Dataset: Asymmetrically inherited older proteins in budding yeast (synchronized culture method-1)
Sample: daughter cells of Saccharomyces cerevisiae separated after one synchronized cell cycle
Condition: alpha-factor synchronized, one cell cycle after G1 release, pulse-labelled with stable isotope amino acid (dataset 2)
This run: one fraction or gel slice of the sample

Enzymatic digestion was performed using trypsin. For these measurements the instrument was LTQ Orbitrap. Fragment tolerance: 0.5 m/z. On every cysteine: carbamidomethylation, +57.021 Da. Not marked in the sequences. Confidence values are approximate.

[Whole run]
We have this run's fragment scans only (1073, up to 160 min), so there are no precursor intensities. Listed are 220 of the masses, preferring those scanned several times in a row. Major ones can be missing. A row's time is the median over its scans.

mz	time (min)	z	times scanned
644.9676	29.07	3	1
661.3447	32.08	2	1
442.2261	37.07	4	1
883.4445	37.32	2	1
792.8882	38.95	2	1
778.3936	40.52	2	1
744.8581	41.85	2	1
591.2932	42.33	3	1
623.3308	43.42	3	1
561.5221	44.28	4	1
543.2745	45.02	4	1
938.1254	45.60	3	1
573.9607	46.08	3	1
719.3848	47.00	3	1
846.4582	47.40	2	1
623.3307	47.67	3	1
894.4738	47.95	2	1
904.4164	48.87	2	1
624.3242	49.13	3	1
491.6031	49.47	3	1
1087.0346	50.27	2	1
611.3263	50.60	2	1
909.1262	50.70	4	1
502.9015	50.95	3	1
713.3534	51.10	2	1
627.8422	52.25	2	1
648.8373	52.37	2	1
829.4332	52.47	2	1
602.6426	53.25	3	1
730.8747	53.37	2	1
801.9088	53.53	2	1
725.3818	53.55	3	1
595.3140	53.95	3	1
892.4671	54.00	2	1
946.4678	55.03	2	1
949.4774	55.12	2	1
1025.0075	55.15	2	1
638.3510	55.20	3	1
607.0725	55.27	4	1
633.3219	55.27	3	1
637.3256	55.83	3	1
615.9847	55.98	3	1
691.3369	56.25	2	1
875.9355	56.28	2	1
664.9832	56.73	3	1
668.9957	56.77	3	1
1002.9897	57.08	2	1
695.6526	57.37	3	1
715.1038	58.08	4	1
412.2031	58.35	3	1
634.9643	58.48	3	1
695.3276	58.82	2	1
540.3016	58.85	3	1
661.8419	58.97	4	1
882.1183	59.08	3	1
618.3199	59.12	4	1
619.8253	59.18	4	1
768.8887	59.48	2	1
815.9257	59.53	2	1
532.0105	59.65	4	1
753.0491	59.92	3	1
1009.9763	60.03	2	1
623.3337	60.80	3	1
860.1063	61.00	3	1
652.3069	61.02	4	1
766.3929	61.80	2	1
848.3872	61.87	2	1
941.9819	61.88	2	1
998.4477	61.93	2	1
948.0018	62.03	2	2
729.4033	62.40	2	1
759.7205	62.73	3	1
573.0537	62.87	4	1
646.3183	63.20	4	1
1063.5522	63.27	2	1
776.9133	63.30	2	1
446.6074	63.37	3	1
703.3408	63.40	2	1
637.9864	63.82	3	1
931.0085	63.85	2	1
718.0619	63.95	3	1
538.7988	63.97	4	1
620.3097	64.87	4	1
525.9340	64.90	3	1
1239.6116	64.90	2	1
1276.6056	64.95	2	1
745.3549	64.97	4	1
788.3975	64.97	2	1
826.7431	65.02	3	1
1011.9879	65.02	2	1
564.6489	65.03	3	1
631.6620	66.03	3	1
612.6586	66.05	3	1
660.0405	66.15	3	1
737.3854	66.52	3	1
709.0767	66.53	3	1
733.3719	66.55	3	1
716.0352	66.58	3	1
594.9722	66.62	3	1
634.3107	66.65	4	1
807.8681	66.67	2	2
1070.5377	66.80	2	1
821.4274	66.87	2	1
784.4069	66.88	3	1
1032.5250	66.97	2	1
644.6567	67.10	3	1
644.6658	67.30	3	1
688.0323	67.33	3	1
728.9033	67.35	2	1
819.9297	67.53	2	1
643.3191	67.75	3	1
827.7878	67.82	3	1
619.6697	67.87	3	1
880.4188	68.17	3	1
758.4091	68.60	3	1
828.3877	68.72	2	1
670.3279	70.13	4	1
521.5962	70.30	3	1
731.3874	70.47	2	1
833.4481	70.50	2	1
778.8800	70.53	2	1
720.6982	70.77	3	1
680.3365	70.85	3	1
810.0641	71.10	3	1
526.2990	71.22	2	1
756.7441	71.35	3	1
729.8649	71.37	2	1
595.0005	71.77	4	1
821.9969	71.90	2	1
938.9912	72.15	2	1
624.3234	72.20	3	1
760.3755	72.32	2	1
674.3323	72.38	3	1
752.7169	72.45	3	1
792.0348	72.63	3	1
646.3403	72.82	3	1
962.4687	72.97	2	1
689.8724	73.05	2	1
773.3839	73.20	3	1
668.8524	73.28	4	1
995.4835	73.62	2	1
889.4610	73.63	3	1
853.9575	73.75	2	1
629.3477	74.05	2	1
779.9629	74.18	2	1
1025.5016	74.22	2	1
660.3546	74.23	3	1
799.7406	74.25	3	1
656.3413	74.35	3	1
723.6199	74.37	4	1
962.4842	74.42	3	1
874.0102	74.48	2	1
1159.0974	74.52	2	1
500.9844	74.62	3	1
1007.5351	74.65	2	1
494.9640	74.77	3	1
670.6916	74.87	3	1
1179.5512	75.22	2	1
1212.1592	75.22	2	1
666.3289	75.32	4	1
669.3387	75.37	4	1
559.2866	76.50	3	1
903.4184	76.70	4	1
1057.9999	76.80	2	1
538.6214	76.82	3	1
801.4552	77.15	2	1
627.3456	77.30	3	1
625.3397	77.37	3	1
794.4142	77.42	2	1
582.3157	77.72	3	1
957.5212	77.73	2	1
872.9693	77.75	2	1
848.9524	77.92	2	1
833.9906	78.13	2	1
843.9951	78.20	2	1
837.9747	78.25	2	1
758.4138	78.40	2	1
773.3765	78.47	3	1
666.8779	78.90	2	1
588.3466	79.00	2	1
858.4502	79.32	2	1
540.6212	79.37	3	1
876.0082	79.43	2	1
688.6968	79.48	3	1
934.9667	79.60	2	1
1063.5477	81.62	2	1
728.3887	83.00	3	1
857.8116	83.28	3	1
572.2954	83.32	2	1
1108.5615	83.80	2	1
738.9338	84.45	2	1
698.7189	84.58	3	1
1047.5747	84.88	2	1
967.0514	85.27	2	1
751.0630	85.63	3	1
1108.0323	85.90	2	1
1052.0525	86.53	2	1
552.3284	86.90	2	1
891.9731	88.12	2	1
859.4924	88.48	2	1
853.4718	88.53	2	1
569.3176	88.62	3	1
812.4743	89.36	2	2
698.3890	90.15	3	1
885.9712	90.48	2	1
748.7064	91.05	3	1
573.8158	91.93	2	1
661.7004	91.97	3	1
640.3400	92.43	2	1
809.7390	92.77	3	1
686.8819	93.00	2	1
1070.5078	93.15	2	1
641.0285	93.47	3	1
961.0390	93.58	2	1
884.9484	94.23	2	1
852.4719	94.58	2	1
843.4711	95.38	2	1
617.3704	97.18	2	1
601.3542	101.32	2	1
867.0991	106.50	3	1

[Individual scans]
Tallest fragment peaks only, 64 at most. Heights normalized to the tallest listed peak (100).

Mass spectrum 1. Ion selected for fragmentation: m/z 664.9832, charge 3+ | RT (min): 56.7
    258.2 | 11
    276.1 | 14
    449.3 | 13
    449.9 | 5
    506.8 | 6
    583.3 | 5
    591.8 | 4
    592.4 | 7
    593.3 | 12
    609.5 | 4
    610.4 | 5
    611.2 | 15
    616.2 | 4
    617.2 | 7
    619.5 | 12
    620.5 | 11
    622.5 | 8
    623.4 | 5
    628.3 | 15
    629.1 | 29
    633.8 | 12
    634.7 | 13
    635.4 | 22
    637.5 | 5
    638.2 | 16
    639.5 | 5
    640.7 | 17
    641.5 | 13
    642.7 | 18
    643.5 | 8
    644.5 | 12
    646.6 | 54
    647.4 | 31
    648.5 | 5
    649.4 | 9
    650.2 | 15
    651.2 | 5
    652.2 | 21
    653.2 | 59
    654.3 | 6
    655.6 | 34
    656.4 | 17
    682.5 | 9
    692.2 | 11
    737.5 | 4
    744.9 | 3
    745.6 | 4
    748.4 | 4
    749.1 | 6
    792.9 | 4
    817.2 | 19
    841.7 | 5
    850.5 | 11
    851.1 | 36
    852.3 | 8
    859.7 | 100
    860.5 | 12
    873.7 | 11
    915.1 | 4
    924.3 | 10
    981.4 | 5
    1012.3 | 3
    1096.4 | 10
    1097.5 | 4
Peptide call: CSIHLAGLEDSQYKDEK
Estimated confidence: secure
Also possible: none
Fragment annotation: 258.2: y2-H2O | 276.1: y2 | 449.3: y7²⁺ | 506.8: y8²⁺ | 592.4: b11²⁺ | 593.3: b5-H2O | 611.2: b5 | 628.3: y10²⁺ | 682.5: y5 or b6 | 692.2: y12²⁺ | 748.4: y13²⁺ | 792.9: b14-H2O²⁺ | 817.2: y14²⁺ | 850.5: b15-H2O²⁺ | 859.7: b15²⁺ | 873.7: y15²⁺ | 924.3: b16²⁺ | 981.4: b9 | 1012.3: y8 | 1096.4: b10 | 1097.5: b10 13C

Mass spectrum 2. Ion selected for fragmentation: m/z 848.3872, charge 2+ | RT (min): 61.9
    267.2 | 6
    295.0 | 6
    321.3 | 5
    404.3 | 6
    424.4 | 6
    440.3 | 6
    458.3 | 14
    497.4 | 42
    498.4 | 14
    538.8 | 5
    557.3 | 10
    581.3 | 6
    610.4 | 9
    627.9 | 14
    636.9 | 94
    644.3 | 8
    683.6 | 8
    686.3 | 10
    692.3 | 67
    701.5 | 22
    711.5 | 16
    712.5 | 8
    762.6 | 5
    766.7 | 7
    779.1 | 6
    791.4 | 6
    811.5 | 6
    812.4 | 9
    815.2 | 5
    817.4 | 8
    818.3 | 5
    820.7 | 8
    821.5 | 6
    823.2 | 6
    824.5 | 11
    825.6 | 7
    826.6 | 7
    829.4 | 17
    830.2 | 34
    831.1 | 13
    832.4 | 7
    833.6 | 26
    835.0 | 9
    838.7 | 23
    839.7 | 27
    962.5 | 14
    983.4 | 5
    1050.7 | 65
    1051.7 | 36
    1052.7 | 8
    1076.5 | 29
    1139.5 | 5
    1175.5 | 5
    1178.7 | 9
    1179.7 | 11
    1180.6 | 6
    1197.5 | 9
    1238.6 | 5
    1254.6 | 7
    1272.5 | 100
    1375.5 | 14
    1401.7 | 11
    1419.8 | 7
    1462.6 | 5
Peptide call: YMEPVNEFEVHSSK
Estimated confidence: secure
Also possible: none
Fragment annotation: 267.2: a2 | 295.0: b2 | 321.3: y3 | 424.4: b3 | 440.3: y4-H2O | 458.3: y4 | 538.8: y9²⁺ | 557.3: y5 | 627.9: y11-H2O²⁺ | 636.9: y11²⁺ | 686.3: y6 | 692.3: y12-H2O²⁺ | 701.5: y12²⁺ | 833.6: y7 | 839.7: parent-H2O²⁺ | 962.5: y8 | 1076.5: y9 | 1139.5: b9 | 1175.5: y10 | 1238.6: b10 | 1254.6: y11-H2O | 1272.5: y11 | 1375.5: b11 | 1401.7: y12 | 1462.6: b12

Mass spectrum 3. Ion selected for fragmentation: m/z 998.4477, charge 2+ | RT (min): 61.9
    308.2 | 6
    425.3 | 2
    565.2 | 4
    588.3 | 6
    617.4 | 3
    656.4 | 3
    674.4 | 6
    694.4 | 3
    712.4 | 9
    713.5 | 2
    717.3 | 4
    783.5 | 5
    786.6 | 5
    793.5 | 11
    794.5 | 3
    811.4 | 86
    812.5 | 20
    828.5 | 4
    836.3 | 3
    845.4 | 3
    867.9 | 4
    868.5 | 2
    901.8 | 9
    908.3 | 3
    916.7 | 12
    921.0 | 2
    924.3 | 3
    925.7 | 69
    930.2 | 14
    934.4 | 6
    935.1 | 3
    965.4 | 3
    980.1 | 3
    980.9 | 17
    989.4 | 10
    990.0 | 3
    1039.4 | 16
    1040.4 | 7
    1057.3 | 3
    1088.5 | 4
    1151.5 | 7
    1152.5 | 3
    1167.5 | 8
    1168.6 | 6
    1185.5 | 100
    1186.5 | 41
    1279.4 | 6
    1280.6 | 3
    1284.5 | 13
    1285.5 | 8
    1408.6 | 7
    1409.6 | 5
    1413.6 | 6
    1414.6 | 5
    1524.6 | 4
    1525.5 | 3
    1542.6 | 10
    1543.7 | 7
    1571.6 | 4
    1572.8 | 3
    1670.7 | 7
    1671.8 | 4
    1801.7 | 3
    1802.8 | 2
Peptide call: HGMKEEVPGWQEYYDK
Estimated confidence: secure
Also possible: none
Fragment annotation: 308.2: b3-H2O | 425.3: y3 | 565.2: b5-H2O | 588.3: y4 | 694.4: b6-H2O | 712.4: b6 | 713.5: b6 13C | 717.3: y5 | 783.5: a7 | 793.5: b7-H2O | 794.5: b7-H2O 13C | 811.4: b7 | 812.5: b7 13C | 845.4: y6 | 901.8: y14²⁺ | 908.3: b8 | 916.7: b15-H2O²⁺ or b15-NH3²⁺ | 925.7: b15²⁺ | 930.2: y15²⁺ | 965.4: b9 | 989.4: parent-H2O²⁺ | 1088.5: y8 | 1151.5: b10 | 1152.5: b10 13C | 1167.5: y9-H2O | 1185.5: y9 | 1186.5: y9 13C | 1279.4: b11 | 1280.6: b11 13C | 1284.5: y10 | 1285.5: y10 13C | 1408.6: b12 | 1409.6: b12 13C | 1413.6: y11 | 1414.6: y11 13C | 1524.6: y12-H2O | 1525.5: y12-H2O 13C | 1542.6: y12 | 1571.6: b13 | 1572.8: b13 13C | 1670.7: y13 | 1671.8: y13 13C | 1801.7: y14 | 1802.8: y14 13C

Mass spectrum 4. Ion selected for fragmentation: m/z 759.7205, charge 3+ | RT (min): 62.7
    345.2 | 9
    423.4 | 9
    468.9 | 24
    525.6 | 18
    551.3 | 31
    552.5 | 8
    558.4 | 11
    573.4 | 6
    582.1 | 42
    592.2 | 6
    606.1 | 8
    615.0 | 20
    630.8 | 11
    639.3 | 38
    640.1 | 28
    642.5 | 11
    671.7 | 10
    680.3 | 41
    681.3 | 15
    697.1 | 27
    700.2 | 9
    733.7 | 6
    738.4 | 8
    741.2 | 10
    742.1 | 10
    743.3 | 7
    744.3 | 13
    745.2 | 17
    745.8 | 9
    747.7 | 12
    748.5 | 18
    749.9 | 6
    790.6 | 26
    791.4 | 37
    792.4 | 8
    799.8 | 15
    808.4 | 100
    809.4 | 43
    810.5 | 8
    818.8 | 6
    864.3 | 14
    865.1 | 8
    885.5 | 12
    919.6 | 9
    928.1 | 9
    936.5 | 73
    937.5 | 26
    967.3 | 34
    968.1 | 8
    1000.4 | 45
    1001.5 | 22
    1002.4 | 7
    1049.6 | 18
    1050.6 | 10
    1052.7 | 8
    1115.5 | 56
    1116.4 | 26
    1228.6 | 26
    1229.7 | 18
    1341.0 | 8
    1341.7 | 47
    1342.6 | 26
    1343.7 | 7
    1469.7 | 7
Peptide call: STRPTVNEDDLLKQEQFTR
Estimated confidence: secure
Also possible: none
Fragment annotation: 345.2: b3 | 423.4: y3 | 468.9: y7²⁺ | 551.3: y4 | 552.5: y4 13C | 558.4: b10²⁺ | 582.1: y9²⁺ | 615.0: b11²⁺ | 639.3: y10²⁺ | 642.5: b6 | 671.7: b12²⁺ | 680.3: y5 | 681.3: y5 13C | 697.1: y11²⁺ or y17³⁺ | 738.4: b7-H2O | 790.6: b14-H2O²⁺ | 799.8: b14²⁺ | 808.4: y6 | 809.4: y6 13C | 818.8: y13²⁺ | 864.3: b15²⁺ | 885.5: b8 | 928.1: b16²⁺ | 936.5: y7 | 937.5: y7 13C | 967.3: y16²⁺ | 1000.4: b9 | 1049.6: y8 | 1050.6: y8 13C | 1115.5: b10 | 1116.4: b10 13C | 1228.6: b11 | 1229.7: b11 13C | 1341.7: b12 | 1342.6: b12 13C | 1469.7: b13

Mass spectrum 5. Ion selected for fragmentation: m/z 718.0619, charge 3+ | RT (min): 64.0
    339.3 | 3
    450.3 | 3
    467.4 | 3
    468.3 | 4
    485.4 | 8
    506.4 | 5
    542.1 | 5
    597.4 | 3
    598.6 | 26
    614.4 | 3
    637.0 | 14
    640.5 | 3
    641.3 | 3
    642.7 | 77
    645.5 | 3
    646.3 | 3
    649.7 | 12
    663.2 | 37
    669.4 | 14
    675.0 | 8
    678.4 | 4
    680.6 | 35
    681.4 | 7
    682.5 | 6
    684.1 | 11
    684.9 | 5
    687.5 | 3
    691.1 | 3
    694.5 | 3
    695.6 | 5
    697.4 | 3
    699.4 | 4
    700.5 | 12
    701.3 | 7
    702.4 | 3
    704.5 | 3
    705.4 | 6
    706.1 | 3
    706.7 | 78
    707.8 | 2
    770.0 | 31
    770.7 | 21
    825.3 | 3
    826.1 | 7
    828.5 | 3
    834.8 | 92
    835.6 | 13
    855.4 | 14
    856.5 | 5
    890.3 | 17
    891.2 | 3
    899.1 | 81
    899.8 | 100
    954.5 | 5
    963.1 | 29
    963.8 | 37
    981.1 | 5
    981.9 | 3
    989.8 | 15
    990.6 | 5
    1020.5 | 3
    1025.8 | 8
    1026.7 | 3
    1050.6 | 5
Peptide call: LNKEETIELARPVLQQDR
Estimated confidence: secure
Also possible: none
Fragment annotation: 468.3: b4-NH3 | 485.4: b4 | 598.6: y10²⁺ | 614.4: b5 | 642.7: y16³⁺ | 649.7: b11²⁺ | 663.2: y11²⁺ | 680.6: y17³⁺ | 770.0: y13²⁺ | 828.5: b7 | 834.8: y14²⁺ | 855.4: y7 | 856.5: y7 13C | 899.1: y15²⁺ | 963.1: y16²⁺ | 989.8: b17²⁺

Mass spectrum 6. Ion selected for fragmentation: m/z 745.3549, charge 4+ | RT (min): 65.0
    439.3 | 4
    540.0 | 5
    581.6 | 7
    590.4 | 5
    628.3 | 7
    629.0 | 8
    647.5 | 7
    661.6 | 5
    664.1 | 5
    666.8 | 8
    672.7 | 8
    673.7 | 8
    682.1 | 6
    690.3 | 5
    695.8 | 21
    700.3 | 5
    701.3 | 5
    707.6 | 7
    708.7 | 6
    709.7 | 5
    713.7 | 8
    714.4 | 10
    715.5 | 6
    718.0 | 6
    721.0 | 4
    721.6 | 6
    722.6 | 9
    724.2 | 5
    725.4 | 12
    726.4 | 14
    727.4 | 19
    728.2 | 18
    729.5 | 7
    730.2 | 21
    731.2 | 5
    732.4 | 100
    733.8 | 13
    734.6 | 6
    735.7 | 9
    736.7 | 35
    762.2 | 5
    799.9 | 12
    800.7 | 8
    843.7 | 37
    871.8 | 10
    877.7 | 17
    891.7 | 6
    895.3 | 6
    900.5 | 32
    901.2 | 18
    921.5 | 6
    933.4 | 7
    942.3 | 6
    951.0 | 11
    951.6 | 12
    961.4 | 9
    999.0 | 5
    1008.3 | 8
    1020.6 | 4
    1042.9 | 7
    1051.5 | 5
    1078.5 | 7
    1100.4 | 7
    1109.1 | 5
Peptide call: YGKPNTTDSNTNSNASDHIQELTTELK
Estimated confidence: probable
Also possible: none
Fragment annotation: 799.9: y14²⁺ | 843.7: y15²⁺ | 877.7: y24³⁺ or b8 | 900.5: y16²⁺ | 951.0: y17²⁺ | 961.4: y8 | 1051.5: y19²⁺ | 1078.5: b10 | 1109.1: y20²⁺

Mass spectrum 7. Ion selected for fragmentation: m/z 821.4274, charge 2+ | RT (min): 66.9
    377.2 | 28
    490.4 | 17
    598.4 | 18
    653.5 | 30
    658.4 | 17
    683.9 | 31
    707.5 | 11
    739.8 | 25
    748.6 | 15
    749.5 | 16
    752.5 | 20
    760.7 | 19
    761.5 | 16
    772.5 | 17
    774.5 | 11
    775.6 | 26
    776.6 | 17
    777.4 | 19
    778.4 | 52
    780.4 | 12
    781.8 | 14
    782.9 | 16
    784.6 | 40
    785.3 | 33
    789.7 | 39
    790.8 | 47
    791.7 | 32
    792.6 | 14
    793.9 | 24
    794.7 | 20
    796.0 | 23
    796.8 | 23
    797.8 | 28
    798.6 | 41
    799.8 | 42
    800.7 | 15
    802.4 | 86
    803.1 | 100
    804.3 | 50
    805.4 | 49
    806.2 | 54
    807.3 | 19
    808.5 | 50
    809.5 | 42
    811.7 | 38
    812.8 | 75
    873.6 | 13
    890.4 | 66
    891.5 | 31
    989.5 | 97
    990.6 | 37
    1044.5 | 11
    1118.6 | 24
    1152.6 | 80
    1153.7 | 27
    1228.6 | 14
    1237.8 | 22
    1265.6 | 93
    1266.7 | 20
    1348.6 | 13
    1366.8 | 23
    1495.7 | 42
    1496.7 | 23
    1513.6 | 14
Peptide call: RQEAIYEVYITEK
Estimated confidence: secure
Also possible: none
Fragment annotation: 377.2: y3 | 490.4: y4 | 598.4: b5 | 683.9: b11²⁺ | 748.6: b12²⁺ | 752.5: y6 | 812.8: parent-H2O²⁺ | 890.4: b7 | 891.5: b7 13C | 989.5: b8 | 990.6: b8 13C | 1044.5: y8 | 1152.6: b9 | 1153.7: b9 13C | 1228.6: y10 | 1265.6: b10 | 1266.7: b10 13C | 1348.6: b11-H2O | 1366.8: b11 | 1495.7: b12 | 1496.7: b12 13C

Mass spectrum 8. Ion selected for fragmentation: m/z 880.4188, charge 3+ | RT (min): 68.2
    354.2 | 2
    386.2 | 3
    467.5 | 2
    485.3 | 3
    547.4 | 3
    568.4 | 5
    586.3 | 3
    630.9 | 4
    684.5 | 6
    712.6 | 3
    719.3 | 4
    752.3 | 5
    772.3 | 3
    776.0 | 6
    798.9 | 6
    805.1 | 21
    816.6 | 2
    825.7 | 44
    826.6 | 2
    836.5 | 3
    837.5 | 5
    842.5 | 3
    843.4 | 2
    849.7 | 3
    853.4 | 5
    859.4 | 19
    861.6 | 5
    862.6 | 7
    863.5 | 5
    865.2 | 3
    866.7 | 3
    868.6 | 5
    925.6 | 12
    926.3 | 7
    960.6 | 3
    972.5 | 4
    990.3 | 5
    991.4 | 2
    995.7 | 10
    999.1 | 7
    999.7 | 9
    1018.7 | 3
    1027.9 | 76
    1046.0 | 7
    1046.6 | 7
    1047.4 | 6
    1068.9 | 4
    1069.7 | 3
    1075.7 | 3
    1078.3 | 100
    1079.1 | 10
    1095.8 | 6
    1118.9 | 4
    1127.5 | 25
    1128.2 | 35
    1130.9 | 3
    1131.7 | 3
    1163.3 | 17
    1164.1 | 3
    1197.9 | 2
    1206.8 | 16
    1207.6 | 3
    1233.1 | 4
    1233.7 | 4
Peptide call: GGISAVTGM(+15.99)AEPEYGKDYIHSVADR
Estimated confidence: secure
Also possible: none
Fragment annotation: 386.2: b5 | 485.3: b6 | 547.4: y5 | 586.3: b7 | 684.5: y6 | 772.3: b9-H2O | 805.1: y22³⁺ | 825.7: y14²⁺ | 925.6: y16²⁺ | 960.6: y8 | 972.5: b11-H2O | 999.1: y17²⁺ | 1027.9: y18²⁺ | 1078.3: y19²⁺ | 1127.5: y20²⁺ | 1163.3: y21²⁺ | 1206.8: y22²⁺ | 1233.1: b24²⁺

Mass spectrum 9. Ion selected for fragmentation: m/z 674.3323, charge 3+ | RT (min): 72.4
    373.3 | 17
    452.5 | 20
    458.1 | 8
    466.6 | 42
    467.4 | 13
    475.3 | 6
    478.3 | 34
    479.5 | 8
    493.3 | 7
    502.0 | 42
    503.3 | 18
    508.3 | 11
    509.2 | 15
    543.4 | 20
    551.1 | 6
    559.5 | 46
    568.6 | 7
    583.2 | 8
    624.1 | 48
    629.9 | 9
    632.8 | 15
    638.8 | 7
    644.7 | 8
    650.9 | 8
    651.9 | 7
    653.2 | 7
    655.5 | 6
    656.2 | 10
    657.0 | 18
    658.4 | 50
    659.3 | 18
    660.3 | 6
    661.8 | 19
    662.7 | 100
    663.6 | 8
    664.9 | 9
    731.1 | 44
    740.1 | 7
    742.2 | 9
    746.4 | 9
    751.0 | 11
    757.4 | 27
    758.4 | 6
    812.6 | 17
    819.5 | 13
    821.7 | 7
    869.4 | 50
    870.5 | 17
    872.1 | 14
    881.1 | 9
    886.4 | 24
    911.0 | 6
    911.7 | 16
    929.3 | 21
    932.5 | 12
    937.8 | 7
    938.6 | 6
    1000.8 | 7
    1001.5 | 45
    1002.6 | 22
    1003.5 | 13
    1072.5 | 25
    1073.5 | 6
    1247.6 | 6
Peptide call: QAAIHQNWADEVDYLNK(+6.02)
Estimated confidence: secure
Also possible: none
Fragment annotation: 475.3: b8²⁺ | 503.3: b5-H2O | 543.4: y4 | 559.5: b10-H2O²⁺ | 629.9: y10²⁺ | 632.8: b11²⁺ | 658.4: y5 | 659.3: y5 13C | 731.1: b13-H2O²⁺ | 740.1: b13²⁺ | 746.4: b7-NH3 | 751.0: y12²⁺ | 757.4: y6 | 758.4: y6 13C | 812.6: b14-H2O²⁺ | 819.5: y13²⁺ | 886.4: y7 | 911.7: y15²⁺ | 1001.5: y8 | 1072.5: y9 | 1073.5: y9 13C | 1247.6: b11-NH3

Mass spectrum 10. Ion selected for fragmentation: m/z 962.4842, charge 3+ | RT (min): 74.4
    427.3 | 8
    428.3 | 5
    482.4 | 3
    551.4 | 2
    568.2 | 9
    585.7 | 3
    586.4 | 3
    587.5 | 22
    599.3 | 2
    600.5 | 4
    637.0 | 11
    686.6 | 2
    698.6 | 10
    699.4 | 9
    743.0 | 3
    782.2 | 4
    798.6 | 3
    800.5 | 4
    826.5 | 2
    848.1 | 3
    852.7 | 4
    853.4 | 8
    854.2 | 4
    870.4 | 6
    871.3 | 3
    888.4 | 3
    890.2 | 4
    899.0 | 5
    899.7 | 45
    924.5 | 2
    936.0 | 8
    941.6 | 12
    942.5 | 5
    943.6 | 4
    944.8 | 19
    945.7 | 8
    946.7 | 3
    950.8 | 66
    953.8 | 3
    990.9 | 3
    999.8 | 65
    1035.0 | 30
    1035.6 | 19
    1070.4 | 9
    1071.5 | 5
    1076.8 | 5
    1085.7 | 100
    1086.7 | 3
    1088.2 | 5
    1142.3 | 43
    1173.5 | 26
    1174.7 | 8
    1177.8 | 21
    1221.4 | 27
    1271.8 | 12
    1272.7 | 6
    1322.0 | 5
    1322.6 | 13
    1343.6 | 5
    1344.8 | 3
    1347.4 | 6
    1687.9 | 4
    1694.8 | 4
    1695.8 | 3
Peptide call: QNTTSAITAAEPESLVVPIHVQGDHDR
Estimated confidence: secure
Also possible: none
Fragment annotation: 482.4: y8²⁺ | 587.5: y10²⁺ | 599.3: y5 | 637.0: y11²⁺ or y17-H2O³⁺ | 686.6: y12²⁺ | 743.0: y13²⁺ | 826.5: y7 | 870.4: b9-H2O | 888.4: b9 | 899.7: y16²⁺ | 941.6: b10-H2O | 999.8: y18²⁺ | 1035.0: y19²⁺ | 1070.4: b11-H2O | 1085.7: y20²⁺ | 1142.3: y21²⁺ | 1173.5: y10 | 1174.7: y10 13C | 1177.8: y22²⁺ | 1221.4: y23²⁺ or b24-H2O²⁺ | 1271.8: y24²⁺ | 1322.6: y25²⁺ | 1694.8: b17-H2O | 1695.8: b17-H2O 13C

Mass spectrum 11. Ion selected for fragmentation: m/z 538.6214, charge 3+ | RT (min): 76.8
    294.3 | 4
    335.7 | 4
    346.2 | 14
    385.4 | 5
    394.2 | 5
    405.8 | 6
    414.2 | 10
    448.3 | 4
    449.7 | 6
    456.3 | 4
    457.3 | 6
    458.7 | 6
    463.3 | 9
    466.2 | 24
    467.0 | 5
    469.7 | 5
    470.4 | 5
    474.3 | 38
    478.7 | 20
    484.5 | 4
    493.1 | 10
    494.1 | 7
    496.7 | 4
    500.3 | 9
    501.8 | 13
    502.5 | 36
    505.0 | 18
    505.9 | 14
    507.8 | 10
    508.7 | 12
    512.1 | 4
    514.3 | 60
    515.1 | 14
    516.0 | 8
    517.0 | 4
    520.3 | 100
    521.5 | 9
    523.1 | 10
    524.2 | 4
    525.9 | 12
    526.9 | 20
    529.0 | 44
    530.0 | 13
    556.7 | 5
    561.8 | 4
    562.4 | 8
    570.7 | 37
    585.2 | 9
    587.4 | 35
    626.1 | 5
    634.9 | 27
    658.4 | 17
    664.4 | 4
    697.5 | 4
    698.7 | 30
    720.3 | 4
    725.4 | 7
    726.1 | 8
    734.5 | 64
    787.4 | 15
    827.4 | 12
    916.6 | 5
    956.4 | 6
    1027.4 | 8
Peptide call: NKLNDLEEALQQAK
Estimated confidence: secure
Also possible: none
Fragment annotation: 294.3: y5²⁺ | 346.2: y3 | 394.2: y7²⁺ | 414.2: b7²⁺ | 456.3: y4-H2O | 457.3: y4-NH3 | 458.7: y8²⁺ | 474.3: y4 | 478.7: b8²⁺ | 514.3: b9²⁺ | 570.7: b10²⁺ | 585.2: b5 | 587.4: y5 | 634.9: b11²⁺ | 658.4: y6 | 698.7: b12²⁺ | 725.4: b13-H2O²⁺ | 734.5: b13²⁺ | 787.4: y7 | 827.4: b7 | 916.6: y8 | 956.4: b8 | 1027.4: b9

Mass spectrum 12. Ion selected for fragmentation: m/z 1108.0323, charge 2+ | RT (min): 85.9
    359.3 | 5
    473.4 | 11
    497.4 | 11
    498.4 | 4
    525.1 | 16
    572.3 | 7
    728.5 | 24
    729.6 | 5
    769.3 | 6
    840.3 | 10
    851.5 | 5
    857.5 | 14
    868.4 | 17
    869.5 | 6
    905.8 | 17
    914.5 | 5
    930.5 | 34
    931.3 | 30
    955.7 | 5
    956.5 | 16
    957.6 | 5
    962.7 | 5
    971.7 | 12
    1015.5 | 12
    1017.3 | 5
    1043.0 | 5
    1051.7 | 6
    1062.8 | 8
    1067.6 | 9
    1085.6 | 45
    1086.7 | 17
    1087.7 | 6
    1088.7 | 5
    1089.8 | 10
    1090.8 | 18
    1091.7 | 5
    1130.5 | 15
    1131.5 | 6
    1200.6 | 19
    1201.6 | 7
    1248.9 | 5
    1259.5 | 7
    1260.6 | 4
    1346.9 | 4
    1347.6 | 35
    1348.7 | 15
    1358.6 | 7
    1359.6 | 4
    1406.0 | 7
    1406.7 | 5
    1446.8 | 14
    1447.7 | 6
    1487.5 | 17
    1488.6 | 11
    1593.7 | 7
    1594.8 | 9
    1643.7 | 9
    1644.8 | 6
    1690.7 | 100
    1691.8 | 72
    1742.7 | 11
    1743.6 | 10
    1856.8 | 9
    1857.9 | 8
Peptide call: ICNHPFVFDEVEGVVNPSR
Estimated confidence: secure
Also possible: none
Fragment annotation: 359.3: y3 | 473.4: y4 | 497.4: a4 | 525.1: b4 | 572.3: y5 | 728.5: y7 | 729.6: y7 13C | 769.3: b6 | 840.3: a7 or y8-NH3 | 851.5: b7-NH3 | 857.5: y8 | 868.4: b7 | 869.5: b7 13C | 914.5: y16²⁺ | 956.5: y9 | 957.6: y9 13C | 971.7: y17²⁺ | 1015.5: b8 | 1051.7: y18²⁺ | 1067.6: y10-H2O | 1085.6: y10 | 1086.7: y10 13C | 1130.5: b9 | 1131.5: b9 13C | 1200.6: y11 | 1201.6: y11 13C | 1259.5: b10 | 1260.6: b10 13C | 1347.6: y12 | 1348.7: y12 13C | 1358.6: b11 | 1359.6: b11 13C | 1446.8: y13 | 1447.7: y13 13C | 1487.5: b12 | 1488.6: b12 13C | 1593.7: y14 | 1643.7: b14 | 1644.8: b14 13C | 1690.7: y15 | 1691.8: y15 13C | 1742.7: b15 | 1743.6: b15 13C | 1856.8: b16 | 1857.9: b16 13C

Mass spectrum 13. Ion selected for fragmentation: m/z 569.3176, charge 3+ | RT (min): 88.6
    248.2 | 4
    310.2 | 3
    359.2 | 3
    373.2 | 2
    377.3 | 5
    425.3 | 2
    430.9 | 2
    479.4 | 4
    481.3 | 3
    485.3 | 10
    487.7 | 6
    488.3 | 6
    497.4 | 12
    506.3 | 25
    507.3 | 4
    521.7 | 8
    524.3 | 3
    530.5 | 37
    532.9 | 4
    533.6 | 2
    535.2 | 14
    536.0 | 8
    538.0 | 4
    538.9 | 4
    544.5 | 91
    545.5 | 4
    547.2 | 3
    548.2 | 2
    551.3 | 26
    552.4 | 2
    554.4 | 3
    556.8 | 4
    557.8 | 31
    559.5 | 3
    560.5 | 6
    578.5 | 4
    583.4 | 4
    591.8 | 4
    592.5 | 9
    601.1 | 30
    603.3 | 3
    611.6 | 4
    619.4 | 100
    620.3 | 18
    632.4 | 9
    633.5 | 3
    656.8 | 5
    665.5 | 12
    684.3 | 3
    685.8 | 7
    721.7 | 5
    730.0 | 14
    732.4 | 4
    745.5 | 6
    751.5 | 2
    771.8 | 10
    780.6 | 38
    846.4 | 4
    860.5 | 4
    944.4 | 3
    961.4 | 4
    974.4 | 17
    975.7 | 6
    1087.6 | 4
Peptide call: KGTVVFLDNILEETK
Estimated confidence: secure
Also possible: none
Fragment annotation: 248.2: y2 | 310.2: y5²⁺ | 373.2: b7²⁺ | 377.3: y3 | 430.9: b8²⁺ | 481.3: y8²⁺ | 485.3: b5 | 506.3: y4 | 507.3: y4 13C | 535.2: b10-H2O²⁺ | 538.0: y9²⁺ | 544.5: b10²⁺ | 601.1: b11²⁺ | 611.6: y10²⁺ | 619.4: y5 | 620.3: y5 13C | 632.4: b6 | 633.5: b6 13C | 665.5: b12²⁺ | 730.0: b13²⁺ | 732.4: y6 | 745.5: b7 | 771.8: b14-H2O²⁺ or b14-NH3²⁺ | 780.6: b14²⁺ | 846.4: y7 | 860.5: b8 | 961.4: y8 | 974.4: b9 | 1087.6: b10

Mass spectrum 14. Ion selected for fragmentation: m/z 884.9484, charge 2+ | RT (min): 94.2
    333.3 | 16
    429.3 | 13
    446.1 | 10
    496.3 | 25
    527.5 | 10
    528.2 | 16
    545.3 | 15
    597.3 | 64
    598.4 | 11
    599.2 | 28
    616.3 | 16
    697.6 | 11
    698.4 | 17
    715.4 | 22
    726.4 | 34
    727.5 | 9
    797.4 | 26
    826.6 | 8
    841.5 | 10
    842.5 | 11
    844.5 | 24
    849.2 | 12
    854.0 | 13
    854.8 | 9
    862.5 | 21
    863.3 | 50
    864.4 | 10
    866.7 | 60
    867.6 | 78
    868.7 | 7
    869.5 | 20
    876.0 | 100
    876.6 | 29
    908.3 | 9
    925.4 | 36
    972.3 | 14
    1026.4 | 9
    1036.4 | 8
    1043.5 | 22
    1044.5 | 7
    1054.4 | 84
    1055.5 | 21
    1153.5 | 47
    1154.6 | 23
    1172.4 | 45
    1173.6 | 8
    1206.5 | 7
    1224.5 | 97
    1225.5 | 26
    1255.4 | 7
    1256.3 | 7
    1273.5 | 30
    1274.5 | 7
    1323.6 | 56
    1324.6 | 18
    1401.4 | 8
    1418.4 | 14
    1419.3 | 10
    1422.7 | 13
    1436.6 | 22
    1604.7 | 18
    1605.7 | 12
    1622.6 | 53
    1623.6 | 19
Peptide call: QFAVVAVEQAETYWK
Estimated confidence: secure
Also possible: none
Fragment annotation: 333.3: y2 | 429.3: b4-NH3 | 446.1: b4 | 496.3: y3 | 528.2: b5-NH3 | 545.3: b5 | 597.3: y4 | 599.2: b6-NH3 | 616.3: b6 | 698.4: b7-NH3 | 715.4: b7 | 726.4: y5 | 727.5: y5 13C | 797.4: y6 | 826.6: b8-H2O | 844.5: b8 | 876.0: parent-H2O²⁺ | 908.3: y7-NH3 | 925.4: y7 | 972.3: b9 | 1026.4: b10-NH3 | 1036.4: y8-H2O | 1043.5: b10 | 1044.5: b10 13C | 1054.4: y8 | 1055.5: y8 13C | 1153.5: y9 | 1172.4: b11 | 1173.6: b11 13C | 1206.5: y10-H2O | 1224.5: y10 | 1225.5: y10 13C | 1255.4: b12-H2O | 1256.3: b12-H2O 13C | 1273.5: b12 | 1274.5: b12 13C | 1323.6: y11 | 1324.6: y11 13C | 1422.7: y12 | 1436.6: b13 | 1604.7: b14-H2O | 1622.6: b14 | 1623.6: b14 13C

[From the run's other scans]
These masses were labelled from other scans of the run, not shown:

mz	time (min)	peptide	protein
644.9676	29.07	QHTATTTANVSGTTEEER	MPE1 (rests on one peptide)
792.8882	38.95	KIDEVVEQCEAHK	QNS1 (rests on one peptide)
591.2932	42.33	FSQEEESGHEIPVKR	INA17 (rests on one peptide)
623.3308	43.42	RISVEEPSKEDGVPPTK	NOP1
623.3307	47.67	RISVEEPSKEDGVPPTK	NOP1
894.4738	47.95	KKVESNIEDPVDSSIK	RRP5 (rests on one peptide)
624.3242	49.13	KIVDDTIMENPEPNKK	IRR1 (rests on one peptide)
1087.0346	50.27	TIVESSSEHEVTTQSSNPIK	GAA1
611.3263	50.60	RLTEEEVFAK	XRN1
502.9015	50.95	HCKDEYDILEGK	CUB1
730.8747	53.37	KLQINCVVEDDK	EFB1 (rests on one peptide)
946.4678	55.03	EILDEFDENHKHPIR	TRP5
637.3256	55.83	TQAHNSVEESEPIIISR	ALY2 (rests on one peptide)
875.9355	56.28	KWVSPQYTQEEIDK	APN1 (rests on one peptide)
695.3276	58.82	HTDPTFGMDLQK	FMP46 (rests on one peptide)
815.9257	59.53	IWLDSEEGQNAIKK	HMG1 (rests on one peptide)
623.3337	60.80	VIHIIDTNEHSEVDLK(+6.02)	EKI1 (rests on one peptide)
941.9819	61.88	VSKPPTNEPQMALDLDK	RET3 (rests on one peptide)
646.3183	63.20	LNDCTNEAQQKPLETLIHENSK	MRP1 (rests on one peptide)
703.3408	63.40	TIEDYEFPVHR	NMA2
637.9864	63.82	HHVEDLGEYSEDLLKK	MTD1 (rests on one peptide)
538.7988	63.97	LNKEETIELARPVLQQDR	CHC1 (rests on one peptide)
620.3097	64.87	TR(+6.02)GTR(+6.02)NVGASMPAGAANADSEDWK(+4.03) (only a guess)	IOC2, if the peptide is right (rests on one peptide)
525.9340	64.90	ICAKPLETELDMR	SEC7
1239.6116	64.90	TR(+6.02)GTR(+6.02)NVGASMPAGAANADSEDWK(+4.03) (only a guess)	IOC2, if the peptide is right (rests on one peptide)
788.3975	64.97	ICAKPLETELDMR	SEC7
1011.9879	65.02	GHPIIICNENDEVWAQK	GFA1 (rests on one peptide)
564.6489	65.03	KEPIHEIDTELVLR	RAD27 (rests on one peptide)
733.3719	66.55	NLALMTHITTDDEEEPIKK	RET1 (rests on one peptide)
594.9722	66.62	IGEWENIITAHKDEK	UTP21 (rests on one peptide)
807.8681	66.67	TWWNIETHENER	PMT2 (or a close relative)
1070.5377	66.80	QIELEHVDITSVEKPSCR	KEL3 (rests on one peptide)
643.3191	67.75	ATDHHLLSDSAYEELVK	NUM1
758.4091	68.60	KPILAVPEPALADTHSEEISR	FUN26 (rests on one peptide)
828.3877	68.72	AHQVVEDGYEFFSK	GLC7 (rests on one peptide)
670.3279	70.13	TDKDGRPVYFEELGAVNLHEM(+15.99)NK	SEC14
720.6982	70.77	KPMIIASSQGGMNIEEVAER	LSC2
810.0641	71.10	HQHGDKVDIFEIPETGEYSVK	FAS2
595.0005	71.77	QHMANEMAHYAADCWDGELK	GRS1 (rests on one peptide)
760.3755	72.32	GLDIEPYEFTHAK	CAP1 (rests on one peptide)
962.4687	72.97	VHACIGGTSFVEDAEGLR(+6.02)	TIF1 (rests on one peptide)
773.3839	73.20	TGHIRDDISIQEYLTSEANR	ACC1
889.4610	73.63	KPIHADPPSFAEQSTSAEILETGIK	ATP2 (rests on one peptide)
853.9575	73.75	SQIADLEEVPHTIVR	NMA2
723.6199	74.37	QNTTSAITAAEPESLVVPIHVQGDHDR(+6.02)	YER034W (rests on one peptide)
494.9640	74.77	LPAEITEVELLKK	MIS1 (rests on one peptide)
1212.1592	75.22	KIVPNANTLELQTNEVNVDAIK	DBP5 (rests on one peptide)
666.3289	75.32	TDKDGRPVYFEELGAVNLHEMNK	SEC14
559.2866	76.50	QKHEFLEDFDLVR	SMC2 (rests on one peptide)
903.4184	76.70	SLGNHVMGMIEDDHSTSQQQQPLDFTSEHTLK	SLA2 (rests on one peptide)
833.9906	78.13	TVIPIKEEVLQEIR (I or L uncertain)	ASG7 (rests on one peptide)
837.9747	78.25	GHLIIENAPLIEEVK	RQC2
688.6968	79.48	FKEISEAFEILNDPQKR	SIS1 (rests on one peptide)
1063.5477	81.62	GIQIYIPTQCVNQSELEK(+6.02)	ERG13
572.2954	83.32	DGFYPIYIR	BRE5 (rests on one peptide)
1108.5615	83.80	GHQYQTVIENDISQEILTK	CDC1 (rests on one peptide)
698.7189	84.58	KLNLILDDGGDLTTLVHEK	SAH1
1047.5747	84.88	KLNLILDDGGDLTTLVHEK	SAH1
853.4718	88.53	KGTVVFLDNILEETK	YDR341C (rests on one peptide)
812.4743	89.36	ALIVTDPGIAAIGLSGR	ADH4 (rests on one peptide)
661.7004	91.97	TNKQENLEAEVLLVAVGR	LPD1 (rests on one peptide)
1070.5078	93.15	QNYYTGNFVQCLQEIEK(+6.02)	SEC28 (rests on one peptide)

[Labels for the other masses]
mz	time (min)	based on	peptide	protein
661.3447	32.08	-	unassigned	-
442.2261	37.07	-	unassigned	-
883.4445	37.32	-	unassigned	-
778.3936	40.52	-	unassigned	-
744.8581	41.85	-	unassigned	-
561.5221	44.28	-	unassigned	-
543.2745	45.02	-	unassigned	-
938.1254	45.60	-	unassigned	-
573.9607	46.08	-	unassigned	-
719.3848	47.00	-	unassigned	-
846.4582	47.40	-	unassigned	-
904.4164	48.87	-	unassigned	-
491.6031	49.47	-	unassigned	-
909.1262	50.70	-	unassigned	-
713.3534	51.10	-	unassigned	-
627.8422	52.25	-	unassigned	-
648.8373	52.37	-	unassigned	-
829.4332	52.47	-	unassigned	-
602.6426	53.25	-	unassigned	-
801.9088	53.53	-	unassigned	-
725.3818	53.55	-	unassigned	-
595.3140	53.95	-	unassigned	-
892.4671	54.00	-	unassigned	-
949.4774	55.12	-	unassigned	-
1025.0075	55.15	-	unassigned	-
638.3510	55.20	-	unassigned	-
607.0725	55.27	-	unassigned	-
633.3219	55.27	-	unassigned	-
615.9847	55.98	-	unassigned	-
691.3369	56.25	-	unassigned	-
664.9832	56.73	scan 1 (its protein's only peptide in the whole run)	CSIHLAGLEDSQYKDEK	HMT1 (rests on one peptide)
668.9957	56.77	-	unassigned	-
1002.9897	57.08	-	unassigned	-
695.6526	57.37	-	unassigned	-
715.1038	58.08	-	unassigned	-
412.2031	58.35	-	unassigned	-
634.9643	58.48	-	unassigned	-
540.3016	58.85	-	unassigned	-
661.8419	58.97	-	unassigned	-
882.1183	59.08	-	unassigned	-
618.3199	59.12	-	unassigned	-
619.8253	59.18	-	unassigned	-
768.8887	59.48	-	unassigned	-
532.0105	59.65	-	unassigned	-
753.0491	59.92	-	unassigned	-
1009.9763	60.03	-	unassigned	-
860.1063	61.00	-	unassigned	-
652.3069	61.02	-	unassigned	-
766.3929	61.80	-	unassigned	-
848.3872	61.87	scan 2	YMEPVNEFEVHSSK	OSH3
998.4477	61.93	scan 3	HGMKEEVPGWQEYYDK	EFT1
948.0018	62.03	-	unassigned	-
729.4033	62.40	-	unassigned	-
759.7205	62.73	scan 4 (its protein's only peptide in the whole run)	STRPTVNEDDLLKQEQFTR	VPS4 (rests on one peptide)
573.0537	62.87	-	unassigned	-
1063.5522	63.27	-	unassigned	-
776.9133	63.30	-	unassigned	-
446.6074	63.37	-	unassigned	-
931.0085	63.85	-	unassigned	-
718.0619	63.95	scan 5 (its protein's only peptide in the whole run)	LNKEETIELARPVLQQDR	CHC1 (rests on one peptide)
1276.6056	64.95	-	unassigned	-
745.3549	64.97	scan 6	YGKPNTTDSNTNSNASDHIQELTTELK	BRE1
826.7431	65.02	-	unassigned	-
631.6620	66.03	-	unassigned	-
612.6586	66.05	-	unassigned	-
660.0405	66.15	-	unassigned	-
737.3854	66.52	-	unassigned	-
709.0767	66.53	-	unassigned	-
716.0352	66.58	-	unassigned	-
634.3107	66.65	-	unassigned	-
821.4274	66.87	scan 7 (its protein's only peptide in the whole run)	RQEAIYEVYITEK	ROM2 (rests on one peptide)
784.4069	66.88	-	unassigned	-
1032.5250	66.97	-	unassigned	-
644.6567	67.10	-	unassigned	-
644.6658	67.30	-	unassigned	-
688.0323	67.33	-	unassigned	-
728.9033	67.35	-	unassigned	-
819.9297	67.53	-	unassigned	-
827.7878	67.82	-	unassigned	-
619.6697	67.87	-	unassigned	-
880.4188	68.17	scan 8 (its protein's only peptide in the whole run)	GGISAVTGM(+15.99)AEPEYGKDYIHSVADR	SVF1 (rests on one peptide)
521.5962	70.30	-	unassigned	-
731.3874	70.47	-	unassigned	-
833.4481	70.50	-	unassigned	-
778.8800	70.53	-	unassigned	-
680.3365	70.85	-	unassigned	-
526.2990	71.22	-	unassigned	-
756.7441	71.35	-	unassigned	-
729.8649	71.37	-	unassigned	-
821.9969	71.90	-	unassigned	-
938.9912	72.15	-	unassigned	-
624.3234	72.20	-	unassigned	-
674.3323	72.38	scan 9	QAAIHQNWADEVDYLNK(+6.02)	SPE2
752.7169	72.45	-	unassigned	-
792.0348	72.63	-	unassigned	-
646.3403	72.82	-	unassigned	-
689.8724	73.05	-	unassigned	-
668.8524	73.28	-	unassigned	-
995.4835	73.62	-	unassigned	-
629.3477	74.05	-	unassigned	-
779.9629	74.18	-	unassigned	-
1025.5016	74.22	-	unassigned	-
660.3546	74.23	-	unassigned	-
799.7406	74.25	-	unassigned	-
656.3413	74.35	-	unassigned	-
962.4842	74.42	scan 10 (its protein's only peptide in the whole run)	QNTTSAITAAEPESLVVPIHVQGDHDR	YER034W (rests on one peptide)
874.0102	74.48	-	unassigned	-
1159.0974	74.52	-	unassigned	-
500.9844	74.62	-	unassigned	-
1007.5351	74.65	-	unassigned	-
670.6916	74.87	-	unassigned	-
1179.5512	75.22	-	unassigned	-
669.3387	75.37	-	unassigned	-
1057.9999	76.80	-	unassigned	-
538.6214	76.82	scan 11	NKLNDLEEALQQAK	KRT2 of Homo sapiens (or a close relative), a contaminant
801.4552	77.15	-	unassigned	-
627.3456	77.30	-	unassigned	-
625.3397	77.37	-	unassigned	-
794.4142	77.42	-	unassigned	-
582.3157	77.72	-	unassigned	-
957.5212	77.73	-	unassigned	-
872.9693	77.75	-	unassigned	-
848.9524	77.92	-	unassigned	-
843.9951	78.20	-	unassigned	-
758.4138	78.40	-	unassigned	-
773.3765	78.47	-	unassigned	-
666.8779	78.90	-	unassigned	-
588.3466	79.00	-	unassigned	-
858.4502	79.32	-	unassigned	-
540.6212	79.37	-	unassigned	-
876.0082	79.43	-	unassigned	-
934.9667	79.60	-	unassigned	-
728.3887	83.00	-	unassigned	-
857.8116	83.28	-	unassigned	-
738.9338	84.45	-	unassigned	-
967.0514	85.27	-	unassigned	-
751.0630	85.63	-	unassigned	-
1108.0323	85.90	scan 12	ICNHPFVFDEVEGVVNPSR	STH1
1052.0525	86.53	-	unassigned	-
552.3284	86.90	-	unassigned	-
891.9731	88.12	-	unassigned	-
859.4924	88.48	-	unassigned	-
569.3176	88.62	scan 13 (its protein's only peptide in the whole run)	KGTVVFLDNILEETK	YDR341C (rests on one peptide)
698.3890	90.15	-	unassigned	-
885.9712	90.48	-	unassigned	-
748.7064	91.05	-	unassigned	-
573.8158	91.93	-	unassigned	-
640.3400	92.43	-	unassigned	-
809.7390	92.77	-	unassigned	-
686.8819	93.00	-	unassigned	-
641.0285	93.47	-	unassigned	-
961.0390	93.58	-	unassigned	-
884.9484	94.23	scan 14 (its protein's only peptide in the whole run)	QFAVVAVEQAETYWK	YPL225W (rests on one peptide)
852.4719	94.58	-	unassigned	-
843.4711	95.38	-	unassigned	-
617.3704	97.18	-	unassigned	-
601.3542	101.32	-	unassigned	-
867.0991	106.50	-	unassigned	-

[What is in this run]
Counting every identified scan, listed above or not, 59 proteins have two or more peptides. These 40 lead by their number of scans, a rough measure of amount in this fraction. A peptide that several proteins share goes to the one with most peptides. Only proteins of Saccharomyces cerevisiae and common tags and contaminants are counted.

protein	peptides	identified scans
Elongation factor 1-alpha (TEF1, P02994)	2	45
Glyceraldehyde-3-phosphate dehydrogenase 3 (TDH3, P00359)	4	21
Elongation factor 2 (EFT1, P32324)	6	13
Adenosylhomocysteinase (SAH1, P39954)	4	9
Phosphoglycerate kinase (PGK1, P00560)	2	9
Fatty acid synthase subunit alpha (FAS2, P19097)	3	7
Elongation factor 3A (YEF3, P16521)	3	7
Keratin, type I cytoskeletal 9 (KRT9, P35527, Homo sapiens), a common contaminant	3	7
Pyruvate decarboxylase isozyme 1 (PDC1, P06169)	4	6
Heat shock protein homolog SSE1 (SSE1, P32589)	3	6
rRNA 2'-O-methyltransferase fibrillarin (NOP1, P15646)	2	6
Small ribosomal subunit protein uS8A (RPS22A, P0C0W1) (or a close relative)	3	5
Nuclear protein STH1/NPS1 (STH1, P32597)	3	5
DNA-directed RNA polymerase I subunit RPA135 (RPA135, P22138)	2	5
Glycine dehydrogenase (decarboxylating), mitochondrial (GCV2, P49095)	3	4
Keratin, type II cytoskeletal 2 epidermal (KRT2, P35908, Homo sapiens), a common contaminant	3	4
Alcohol dehydrogenase 1 (ADH1, P00330)	2	4
Hexokinase-1 (HXK1, P04806)	2	4
Magnesium-activated aldehyde dehydrogenase, cytosolic (ALD6, P54115)	2	4
SEC14 cytosolic factor (SEC14, P24280)	2	4
Oxysterol-binding protein homolog 2 (OSH2, Q12451)	3	3
Small ribosomal subunit protein eS1B (RPS1B, P23248)	3	3
Nuclear migration protein NUM1 (NUM1, Q00402)	3	3
Succinate--CoA ligase [ADP-forming] subunit beta, mitochondrial (LSC2, P53312)	2	3
Dolichyl-phosphate-mannose--protein mannosyltransferase 2 (PMT2, P31382)	2	3
GPI transamidase component GAA1 (GAA1, P39012)	2	3
Cu(2+) suppressing and bleomycin sensitive protein 1 (CUB1, Q08977)	2	3
Fimbrin (SAC6, P32599)	2	3
cAMP-dependent protein kinase regulatory subunit (BCY1, P07278)	2	3
Protein SSO1 (SSO1, P32867)	2	3
Uncharacterized protein YGR130C (YGR130C, P53278)	2	3
Large ribosomal subunit protein uL11A (RPL12A, P0CX53)	2	3
Ribosome quality control complex subunit 2 (RQC2, Q12532)	2	3
Alanine--tRNA ligase, mitochondrial (ALA1, P40825)	2	3
Valine--tRNA ligase, mitochondrial (VAS1, P07806)	2	3
Hydroxymethylglutaryl-CoA synthase (ERG13, P54839)	2	3
Eukaryotic initiation factor 4F subunit p130 (TIF4632, P39936)	2	3
Large ribosomal subunit protein uL14A (RPL23A, P0CX41)	2	3
E3 ubiquitin-protein ligase BRE1 (BRE1, Q07457)	2	3
S-adenosylmethionine decarboxylase proenzyme (SPE2, P21182)	2	3